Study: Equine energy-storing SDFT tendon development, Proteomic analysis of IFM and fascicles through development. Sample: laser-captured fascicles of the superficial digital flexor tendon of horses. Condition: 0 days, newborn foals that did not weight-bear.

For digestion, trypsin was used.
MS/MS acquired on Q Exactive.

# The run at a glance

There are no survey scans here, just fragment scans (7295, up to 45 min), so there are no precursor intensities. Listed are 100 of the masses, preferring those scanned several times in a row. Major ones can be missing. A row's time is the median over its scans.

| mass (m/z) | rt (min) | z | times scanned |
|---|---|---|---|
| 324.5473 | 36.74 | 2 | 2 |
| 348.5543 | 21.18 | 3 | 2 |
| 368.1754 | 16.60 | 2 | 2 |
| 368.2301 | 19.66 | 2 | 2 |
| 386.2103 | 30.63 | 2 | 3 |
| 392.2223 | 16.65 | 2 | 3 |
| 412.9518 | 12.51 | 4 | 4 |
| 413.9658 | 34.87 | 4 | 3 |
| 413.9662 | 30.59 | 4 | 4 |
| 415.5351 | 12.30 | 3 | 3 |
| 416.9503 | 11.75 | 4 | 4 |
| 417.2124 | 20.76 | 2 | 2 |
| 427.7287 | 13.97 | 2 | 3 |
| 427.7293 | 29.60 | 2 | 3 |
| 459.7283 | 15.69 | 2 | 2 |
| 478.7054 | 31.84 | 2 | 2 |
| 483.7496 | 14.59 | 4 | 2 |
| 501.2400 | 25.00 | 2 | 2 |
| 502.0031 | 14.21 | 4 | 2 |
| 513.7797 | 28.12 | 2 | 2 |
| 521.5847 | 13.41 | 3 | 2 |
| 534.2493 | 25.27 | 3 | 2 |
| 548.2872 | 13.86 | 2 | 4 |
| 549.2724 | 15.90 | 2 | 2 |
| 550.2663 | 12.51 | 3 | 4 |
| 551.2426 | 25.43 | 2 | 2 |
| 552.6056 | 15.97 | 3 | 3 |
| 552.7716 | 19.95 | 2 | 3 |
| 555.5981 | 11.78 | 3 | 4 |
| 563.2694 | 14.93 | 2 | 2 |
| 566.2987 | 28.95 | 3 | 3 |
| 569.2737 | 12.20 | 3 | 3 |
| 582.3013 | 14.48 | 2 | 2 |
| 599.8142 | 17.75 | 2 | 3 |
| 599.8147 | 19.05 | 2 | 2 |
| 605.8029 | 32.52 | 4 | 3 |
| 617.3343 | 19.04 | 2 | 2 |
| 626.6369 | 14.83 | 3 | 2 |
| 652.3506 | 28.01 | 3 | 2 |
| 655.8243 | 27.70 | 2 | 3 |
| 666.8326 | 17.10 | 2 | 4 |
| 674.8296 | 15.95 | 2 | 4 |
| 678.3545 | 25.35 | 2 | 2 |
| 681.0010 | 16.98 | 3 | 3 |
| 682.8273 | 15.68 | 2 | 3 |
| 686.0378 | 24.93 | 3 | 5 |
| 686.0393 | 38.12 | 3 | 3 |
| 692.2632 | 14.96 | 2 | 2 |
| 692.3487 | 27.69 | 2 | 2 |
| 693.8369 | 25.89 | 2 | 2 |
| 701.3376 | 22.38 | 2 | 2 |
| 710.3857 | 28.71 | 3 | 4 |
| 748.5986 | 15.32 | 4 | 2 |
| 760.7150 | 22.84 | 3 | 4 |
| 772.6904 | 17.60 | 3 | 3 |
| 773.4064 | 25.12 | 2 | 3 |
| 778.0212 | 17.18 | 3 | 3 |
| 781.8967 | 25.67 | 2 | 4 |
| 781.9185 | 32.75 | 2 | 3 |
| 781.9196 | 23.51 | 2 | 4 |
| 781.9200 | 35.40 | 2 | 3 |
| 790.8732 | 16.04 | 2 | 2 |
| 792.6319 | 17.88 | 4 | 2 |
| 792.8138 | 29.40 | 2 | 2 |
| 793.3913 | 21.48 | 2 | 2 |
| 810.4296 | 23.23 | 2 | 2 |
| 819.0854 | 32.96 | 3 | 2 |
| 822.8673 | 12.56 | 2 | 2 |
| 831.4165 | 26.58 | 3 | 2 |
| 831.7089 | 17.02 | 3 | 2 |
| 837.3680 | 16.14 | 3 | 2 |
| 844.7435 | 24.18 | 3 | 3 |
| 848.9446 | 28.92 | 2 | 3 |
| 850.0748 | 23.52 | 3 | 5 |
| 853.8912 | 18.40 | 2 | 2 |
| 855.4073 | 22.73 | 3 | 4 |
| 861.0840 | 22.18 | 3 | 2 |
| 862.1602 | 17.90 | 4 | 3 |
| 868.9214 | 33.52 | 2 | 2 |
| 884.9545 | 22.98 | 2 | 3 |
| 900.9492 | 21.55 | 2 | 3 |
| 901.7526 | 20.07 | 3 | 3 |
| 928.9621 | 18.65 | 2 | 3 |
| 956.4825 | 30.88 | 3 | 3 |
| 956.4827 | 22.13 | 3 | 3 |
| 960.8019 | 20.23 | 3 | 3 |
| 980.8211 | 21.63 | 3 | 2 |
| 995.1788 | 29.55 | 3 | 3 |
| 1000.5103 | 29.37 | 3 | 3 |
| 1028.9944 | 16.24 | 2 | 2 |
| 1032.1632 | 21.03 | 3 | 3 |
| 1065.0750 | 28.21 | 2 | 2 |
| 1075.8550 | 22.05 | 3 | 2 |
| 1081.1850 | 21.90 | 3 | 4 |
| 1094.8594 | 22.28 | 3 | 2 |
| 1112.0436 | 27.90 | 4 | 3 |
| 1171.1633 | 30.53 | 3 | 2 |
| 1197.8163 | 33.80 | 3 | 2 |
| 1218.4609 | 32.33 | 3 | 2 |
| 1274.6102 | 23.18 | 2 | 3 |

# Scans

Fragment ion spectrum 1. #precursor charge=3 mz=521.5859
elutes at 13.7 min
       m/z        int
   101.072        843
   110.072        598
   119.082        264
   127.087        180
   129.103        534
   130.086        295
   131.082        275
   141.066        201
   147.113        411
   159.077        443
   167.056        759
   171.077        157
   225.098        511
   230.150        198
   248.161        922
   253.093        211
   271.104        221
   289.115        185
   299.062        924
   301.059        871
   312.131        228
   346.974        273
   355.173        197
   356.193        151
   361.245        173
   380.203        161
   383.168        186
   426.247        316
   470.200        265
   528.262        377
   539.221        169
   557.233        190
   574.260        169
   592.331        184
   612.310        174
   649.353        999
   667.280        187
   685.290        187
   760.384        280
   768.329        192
Peptide: ASSHSSQTQGGSSITK
Confidence in the match: 0.99
Also possible: none close
Fragment annotation: 147.113 y1; 248.161 y2; 361.245 y3; 592.331 y6; 649.353 y7; 159.077 b2; 383.168 b4; 470.200 b5; 557.233 b6; 685.290 b7; 129.103 y1-H2O; 130.086 y1-NH3; 230.150 y2-H2O; 760.384 y8-NH3; 380.203 y8-H2O++; 141.066 b2-H2O; 539.221 b6-H2O; 667.280 b7-H2O; 768.329 b8-H2O; 131.082 a2; 355.173 a4; 225.098 int. SH; 289.115 int. GGSS; 312.131 int. SSH; 101.072 imm. Q; 110.072 imm. H

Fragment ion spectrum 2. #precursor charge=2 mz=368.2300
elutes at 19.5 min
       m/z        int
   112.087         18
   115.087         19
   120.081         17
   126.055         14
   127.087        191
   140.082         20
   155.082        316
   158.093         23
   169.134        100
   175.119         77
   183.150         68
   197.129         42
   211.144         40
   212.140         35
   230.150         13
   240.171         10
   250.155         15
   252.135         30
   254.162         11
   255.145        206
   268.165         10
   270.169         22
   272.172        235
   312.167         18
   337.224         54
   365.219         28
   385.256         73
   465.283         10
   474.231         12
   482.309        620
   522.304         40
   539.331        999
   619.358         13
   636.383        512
Peptide: VPGPLPR
Confidence in the match: 0.99
Also possible: none close
Fragment annotation: 175.119 y1; 272.172 y2; 385.256 y3; 482.309 y4; 539.331 y5; 270.169 y5++; 636.383 y6; 197.129 b2; 158.093 y1-NH3; 254.162 y2-H2O; 255.145 y2-NH3; 465.283 y4-NH3; 522.304 y5-NH3; 619.358 y6-NH3; 169.134 a2; 127.087 int. PG-CO; 155.082 int. PG; 183.150 int. PL-CO; 211.144 int. PL; 252.135 int. PGP; 268.165 int. GPL; 365.219 int. PGPL; 112.087 imm. R-NH3

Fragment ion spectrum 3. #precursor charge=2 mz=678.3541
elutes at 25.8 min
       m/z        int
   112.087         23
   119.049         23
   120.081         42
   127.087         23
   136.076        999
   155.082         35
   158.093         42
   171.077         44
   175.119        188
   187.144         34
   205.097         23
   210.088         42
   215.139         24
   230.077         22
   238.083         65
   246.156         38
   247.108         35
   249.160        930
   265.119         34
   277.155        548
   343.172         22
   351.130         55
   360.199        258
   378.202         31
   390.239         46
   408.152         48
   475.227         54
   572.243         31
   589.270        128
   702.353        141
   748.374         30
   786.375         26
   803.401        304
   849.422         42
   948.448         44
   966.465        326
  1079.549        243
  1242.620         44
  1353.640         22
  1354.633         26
Peptide: IYLYTLNDNAR
Confidence in the match: 0.99
Also possible: none close
Fragment annotation: 175.119 y1; 246.156 y2; 360.199 y3; 475.227 y4; 589.270 y5; 702.353 y6; 803.401 y7; 966.465 y8; 1079.549 y9; 1242.620 y10; 277.155 b2; 390.239 b3; 158.093 y1-NH3; 343.172 y3-NH3; 572.243 y5-NH3; 786.375 y7-NH3; 948.448 y8-H2O; 249.160 a2; 187.144 int. TL-CO; 215.139 int. TL; 230.077 int. ND; 247.108 int. YT-H2O; 265.119 int. YT; 378.202 int. LYT; 112.087 imm. R-NH3; 136.076 imm. Y

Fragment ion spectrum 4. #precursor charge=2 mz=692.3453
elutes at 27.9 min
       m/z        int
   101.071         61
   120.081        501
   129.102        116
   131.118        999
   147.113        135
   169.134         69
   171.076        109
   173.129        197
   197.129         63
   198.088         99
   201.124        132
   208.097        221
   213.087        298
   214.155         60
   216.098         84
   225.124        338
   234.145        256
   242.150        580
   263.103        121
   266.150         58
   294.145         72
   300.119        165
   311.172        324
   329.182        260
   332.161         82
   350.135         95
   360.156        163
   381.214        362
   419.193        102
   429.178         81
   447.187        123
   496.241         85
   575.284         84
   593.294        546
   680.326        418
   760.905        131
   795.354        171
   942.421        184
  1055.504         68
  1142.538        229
Peptide: LQSLFDSPDFSK
Confidence in the match: 0.99
Also possible: none close
Fragment annotation: 147.113 y1; 234.145 y2; 381.214 y3; 496.241 y4; 593.294 y5; 680.326 y6; 795.354 y7; 942.421 y8; 1055.504 y9; 1142.538 y10; 242.150 b2; 329.182 b3; 129.102 y1-H2O; 575.284 y5-H2O; 225.124 b2-NH3; 311.172 b3-H2O; 214.155 a2; 173.129 int. SL-CO; 198.088 int. QS-H2O; 201.124 int. SL; 213.087 int. PD; 216.098 int. QS; 263.103 int. FD; 300.119 int. DSP; 350.135 int. FDS; 360.156 int. PDF; 447.187 int. FDSP; 101.071 imm. Q; 120.081 imm. F

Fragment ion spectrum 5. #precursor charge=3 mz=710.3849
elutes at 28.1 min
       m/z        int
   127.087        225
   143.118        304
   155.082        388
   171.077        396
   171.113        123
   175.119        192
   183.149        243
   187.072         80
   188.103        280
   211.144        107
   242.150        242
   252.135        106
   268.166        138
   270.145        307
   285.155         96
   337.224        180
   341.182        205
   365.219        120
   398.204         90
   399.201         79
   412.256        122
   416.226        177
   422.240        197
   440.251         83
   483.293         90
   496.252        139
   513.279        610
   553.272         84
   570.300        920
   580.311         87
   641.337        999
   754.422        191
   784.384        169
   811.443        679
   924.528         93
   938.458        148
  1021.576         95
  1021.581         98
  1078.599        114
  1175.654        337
Peptide: GLP[+15.9949]GVAGSLGEPGPLGIAGPP[+15.9949]GAR
Confidence in the match: 0.70
Also possible: something unlisted (prob. 0.30)
Fragment annotation: 175.119 y1; 416.226 y4; 513.279 y5; 570.300 y6; 641.337 y7; 754.422 y8; 811.443 y9; 924.528 y10; 1021.581 y11; 1078.599 y12; 1175.654 y13; 171.113 b2; 341.182 b4; 440.251 b5; 399.201 y4-NH3; 496.252 y5-NH3; 553.272 y6-NH3; 422.240 b5-H2O; 143.118 a2; 412.256 a5; 127.087 int. PG-CO; 155.082 int. PG; 171.077 int. P[+15.9949]G; 183.149 int. PL-CO; 187.072 int. GE; 211.144 int. PL; 242.150 int. GIA; 252.135 int. PGP; 268.166 int. GPL; 270.145 int. P[+15.9949]GV; 285.155 int. GVAG; 365.219 int. PGPL; 398.204 int. P[+15.9949]GVAG

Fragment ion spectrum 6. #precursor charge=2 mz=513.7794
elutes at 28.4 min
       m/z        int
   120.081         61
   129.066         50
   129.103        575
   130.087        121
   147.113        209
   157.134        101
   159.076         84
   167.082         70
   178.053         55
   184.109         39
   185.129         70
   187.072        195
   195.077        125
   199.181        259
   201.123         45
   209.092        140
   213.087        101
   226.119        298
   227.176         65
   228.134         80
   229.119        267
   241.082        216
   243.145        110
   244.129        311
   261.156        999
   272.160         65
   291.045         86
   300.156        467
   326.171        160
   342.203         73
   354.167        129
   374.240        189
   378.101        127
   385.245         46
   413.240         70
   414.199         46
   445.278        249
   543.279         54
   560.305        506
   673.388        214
Peptide: [-17.0265]-QEIIDAINK
Confidence in the match: 0.99
Also possible: none close
Fragment annotation: 147.113 y1; 261.156 y2; 374.240 y3; 445.278 y4; 560.305 y5; 673.388 y6; 241.082 b2; 354.167 b3; 129.103 y1-H2O; 130.087 y1-NH3; 243.145 y2-H2O; 244.129 y2-NH3; 543.279 y5-NH3; 213.087 a2; 326.171 a3; 157.134 int. AI-CO; 159.076 int. DA-CO; 185.129 int. AI; 187.072 int. DA; 199.181 int. II-CO; 201.123 int. ID-CO; 227.176 int. II; 228.134 int. IN; 229.119 int. ID; 300.156 int. IDA; 342.203 int. IID; 413.240 int. IIDA; 414.199 int. DAIN

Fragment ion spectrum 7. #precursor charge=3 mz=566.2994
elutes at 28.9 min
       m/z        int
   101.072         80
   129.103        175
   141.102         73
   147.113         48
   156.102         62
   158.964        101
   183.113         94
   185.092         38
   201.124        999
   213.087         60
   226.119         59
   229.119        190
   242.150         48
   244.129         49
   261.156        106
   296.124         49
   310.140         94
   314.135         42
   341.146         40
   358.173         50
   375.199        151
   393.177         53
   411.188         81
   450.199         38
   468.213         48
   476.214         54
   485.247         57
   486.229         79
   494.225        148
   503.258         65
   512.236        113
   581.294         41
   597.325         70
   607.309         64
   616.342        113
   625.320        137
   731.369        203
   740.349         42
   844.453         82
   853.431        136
Peptide: DLPPDTTLLDLQNNK
Confidence in the match: 0.99
Also possible: none close
Fragment annotation: 147.113 y1; 261.156 y2; 375.199 y3; 503.258 y4; 616.342 y5; 731.369 y6; 844.453 y7; 229.119 b2; 740.349 b7; 853.431 b8; 129.103 y1-H2O; 244.129 y2-NH3; 358.173 y3-NH3; 485.247 y4-H2O; 486.229 y4-NH3; 201.124 a2; 185.092 int. PD-CO; 213.087 int. PD; 242.150 int. LQ; 296.124 int. PDT-H2O; 310.140 int. PPD; 314.135 int. PDT; 411.188 int. PPDT; 512.236 int. PPDTT; 625.320 int. PPDTTL; 101.072 imm. Q

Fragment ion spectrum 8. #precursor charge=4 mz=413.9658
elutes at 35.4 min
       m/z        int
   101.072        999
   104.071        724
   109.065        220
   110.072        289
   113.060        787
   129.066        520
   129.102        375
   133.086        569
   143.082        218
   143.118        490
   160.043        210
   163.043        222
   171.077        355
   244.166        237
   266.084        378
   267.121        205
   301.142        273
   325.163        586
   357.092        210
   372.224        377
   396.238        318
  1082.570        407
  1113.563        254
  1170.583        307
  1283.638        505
Peptide: GAAGLP[+15.9949]GP[+15.9949]KGDRGDAGPK
Confidence in the match: 0.35
Also possible: something unlisted (prob. 0.65)
Fragment annotation: 244.166 y2; 372.224 y4; 1113.563 y11; 1170.583 y12; 1283.638 y13; 129.066 b2; 129.102 y1-H2O; 101.072 a2

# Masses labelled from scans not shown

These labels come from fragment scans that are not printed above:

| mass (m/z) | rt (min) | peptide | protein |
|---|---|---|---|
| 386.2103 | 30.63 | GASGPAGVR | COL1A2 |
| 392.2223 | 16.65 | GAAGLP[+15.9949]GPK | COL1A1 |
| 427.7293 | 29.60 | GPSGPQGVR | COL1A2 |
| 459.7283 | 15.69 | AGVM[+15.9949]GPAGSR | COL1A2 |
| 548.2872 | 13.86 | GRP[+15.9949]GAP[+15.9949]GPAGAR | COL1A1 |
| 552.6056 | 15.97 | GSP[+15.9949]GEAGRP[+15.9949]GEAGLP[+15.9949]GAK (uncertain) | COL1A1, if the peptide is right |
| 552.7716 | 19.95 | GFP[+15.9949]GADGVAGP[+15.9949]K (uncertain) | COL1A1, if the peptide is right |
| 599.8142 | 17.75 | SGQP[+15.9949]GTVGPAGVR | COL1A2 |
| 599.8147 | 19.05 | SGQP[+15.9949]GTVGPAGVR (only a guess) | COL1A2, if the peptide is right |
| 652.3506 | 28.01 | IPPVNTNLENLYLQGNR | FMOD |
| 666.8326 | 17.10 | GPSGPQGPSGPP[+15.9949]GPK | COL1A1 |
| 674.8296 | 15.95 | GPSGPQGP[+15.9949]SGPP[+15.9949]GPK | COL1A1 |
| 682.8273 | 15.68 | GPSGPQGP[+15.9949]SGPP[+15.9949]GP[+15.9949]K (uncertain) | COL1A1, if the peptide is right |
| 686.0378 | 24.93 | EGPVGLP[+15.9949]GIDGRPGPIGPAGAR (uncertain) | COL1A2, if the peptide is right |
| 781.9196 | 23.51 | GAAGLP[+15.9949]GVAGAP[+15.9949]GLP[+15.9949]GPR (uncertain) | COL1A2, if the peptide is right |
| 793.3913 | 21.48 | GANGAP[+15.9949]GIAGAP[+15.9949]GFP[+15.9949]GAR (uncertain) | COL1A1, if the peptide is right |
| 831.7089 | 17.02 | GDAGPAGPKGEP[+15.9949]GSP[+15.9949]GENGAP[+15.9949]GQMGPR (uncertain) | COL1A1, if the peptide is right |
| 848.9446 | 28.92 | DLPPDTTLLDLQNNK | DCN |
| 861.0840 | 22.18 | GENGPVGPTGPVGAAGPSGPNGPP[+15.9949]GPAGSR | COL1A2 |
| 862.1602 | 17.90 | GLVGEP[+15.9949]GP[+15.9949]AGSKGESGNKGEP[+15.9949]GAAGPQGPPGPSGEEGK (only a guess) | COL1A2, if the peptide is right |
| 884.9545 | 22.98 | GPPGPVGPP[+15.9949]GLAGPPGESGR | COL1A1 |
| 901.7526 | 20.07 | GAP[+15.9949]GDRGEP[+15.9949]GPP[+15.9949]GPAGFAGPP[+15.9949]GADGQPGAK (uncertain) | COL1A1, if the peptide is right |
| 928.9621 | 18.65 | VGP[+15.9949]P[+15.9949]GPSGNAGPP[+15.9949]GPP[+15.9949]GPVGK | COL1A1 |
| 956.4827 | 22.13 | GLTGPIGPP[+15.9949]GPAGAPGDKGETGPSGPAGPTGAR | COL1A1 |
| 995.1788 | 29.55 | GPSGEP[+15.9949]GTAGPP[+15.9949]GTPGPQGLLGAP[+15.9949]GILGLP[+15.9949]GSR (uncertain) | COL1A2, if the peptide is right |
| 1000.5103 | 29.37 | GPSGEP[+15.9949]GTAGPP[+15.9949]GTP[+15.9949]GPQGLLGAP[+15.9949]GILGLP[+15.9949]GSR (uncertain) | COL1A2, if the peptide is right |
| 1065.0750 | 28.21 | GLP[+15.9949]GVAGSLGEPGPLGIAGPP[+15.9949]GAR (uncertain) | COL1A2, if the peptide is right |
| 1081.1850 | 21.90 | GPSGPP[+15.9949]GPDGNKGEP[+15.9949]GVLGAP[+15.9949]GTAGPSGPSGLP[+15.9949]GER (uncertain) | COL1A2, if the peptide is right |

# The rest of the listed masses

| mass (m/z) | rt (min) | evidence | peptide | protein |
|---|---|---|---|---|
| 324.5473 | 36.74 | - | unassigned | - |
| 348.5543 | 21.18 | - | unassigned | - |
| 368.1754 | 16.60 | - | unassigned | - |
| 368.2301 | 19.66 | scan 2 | VPGPLPR | FMOD |
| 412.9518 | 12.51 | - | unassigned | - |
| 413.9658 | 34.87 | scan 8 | GAAGLP[+15.9949]GP[+15.9949]KGDRGDAGPK (only a guess) | COL1A1, if the peptide is right |
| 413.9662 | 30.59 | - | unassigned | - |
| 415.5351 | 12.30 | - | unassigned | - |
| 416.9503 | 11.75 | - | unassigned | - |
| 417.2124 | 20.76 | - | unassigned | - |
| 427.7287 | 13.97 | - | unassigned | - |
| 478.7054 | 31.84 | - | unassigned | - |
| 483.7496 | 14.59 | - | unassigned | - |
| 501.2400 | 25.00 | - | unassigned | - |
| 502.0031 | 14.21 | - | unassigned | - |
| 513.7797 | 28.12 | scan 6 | [-17.0265]-QEIIDAINK | COL6A3 |
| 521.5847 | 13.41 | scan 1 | ASSHSSQTQGGSSITK | LMNA |
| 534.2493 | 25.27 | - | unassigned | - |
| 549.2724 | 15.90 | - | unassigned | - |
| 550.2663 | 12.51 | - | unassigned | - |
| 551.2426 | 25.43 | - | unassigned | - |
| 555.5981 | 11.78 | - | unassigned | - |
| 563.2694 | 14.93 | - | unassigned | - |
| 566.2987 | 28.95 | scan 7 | DLPPDTTLLDLQNNK | DCN |
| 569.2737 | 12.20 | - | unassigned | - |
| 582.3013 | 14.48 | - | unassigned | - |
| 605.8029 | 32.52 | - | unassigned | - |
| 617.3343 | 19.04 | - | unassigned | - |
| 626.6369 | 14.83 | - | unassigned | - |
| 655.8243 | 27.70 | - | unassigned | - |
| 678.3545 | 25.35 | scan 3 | IYLYTLNDNAR | FN1 |
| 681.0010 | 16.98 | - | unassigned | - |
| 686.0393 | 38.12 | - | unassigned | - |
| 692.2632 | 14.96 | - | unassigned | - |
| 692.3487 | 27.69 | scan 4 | LQSLFDSPDFSK | SERPINF1 |
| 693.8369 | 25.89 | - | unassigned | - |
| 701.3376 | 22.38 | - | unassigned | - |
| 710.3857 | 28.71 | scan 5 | GLP[+15.9949]GVAGSLGEPGPLGIAGPP[+15.9949]GAR (uncertain) | COL1A2, if the peptide is right |
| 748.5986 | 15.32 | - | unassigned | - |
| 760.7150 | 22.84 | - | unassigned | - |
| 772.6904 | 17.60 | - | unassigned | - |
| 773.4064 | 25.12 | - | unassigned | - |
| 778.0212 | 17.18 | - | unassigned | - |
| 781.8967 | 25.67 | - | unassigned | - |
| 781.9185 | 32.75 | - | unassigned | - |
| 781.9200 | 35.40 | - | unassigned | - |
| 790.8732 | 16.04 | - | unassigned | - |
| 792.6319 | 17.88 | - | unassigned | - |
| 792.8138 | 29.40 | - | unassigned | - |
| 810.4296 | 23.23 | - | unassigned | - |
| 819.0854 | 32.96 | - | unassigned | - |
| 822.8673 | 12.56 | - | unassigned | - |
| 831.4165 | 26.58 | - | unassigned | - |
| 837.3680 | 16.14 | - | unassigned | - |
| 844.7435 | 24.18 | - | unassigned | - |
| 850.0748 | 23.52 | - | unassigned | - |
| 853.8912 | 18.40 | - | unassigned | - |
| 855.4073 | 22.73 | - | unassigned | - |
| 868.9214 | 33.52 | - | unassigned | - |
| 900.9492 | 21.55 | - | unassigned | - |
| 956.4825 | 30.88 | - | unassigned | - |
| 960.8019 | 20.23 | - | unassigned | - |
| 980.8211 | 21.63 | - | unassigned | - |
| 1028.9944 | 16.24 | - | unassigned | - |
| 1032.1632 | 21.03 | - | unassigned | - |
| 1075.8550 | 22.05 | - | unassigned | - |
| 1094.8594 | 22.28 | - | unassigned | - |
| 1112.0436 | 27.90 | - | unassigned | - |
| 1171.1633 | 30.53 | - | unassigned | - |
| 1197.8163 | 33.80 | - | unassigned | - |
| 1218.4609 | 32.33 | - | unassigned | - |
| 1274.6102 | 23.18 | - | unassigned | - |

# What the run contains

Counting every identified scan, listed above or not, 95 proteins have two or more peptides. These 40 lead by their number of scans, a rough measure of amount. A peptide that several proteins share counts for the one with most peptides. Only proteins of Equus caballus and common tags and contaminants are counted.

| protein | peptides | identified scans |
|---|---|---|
| Collagen type I alpha 1 chain (COL1A1, A0A9L0RB71) | 83 | 555 |
| Collagen type I alpha 2 chain (COL1A2, F6RTI8) | 74 | 443 |
| Collagen alpha-1(XII) chain (COL12A1, A0A3Q2HPX3) | 94 | 138 |
| Collagen alpha-3(VI) chain (COL6A3, A0A5F5PTP6) | 73 | 96 |
| Albumin (ALB, P35747) | 39 | 50 |
| Collagen alpha-1(XIV) chain (COL14A1, A0A9L0RD15) | 34 | 46 |
| Vimentin (VIM, F7B5C4) | 29 | 39 |
| Decorin (DCN, O46542) | 18 | 31 |
| Collagen alpha-1(VI) chain (COL6A1, A0A3Q2KM06) | 20 | 25 |
| Collagen alpha-2(VI) chain (COL6A2, A0A9L0T114) | 20 | 21 |
| Cartilage oligomeric matrix protein (COMP, F6U3D3) | 15 | 21 |
| Prelamin-A/C (LMNA, A0A9L0R6R8) | 18 | 19 |
| Serotransferrin (TF, P27425) | 15 | 17 |
| Annexin (ANXA2, A0A9L0RJG1) | 15 | 17 |
| Actin, cytoplasmic 1 (ACTB, P60708) | 11 | 15 |
| Trypsin (P00761, Sus scrofa), a common contaminant | 4 | 15 |
| Fibromodulin (FMOD, A2Q126) | 8 | 14 |
| AHNAK nucleoprotein (AHNAK, A0A3Q2HJF2) | 13 | 13 |
| Fibronectin (FN1, Q28377) | 11 | 11 |
| Mimecan (OGN, F6PVJ6) | 10 | 11 |
| Biglycan (BGN, O46403) | 8 | 11 |
| Keratin, type II cytoskeletal 1 (KRT1, P04264, Homo sapiens), a common contaminant | 10 | 10 |
| Fibrillin-1 (FBN1, F7CKI7) | 9 | 9 |
| Collagen type V alpha 2 chain (COL5A2, A0A9L0RVK7) | 8 | 9 |
| Collagen type II alpha 1 chain (COL2A1, A0A5F5PIB7) | 7 | 9 |
| Elongation factor 1-alpha 1 (EEF1A1, A2Q0Z0) | 6 | 9 |
| Gelsolin (GSN, Q28372) | 8 | 8 |
| Thrombospondin-1 (THBS1, F6YR34) | 8 | 8 |
| H2A clustered histone 19 (A0A9L0RJJ9) | 6 | 8 |
| Keratin, type I cytoskeletal 10 (KRT10, P13645, Homo sapiens), a common contaminant | 7 | 7 |
| ATP synthase subunit alpha (ATP5F1A, F6XUJ2) | 7 | 7 |
| phosphopyruvate hydratase (ENO1, A0A3Q2IEM4) | 6 | 7 |
| Keratocan (KERA, A0A3Q2H3R3) | 6 | 7 |
| Galectin (A0A9L0RP68) | 5 | 7 |
| Clusterin (CLU, Q29482) | 6 | 6 |
| Catalase (CAT, F7D854) | 6 | 6 |
| Serpin family A member 1 (SERPINA1, A0A5F5PRE7) | 6 | 6 |
| Serpin family F member 1 (SERPINF1, A0A9L0TIY3) | 6 | 6 |
| Keratin, type I cytoskeletal 9 (KRT9, P35527, Homo sapiens), a common contaminant | 5 | 6 |
| Tubulin alpha chain (TUBA1A, A0A3Q2GY21) | 5 | 6 |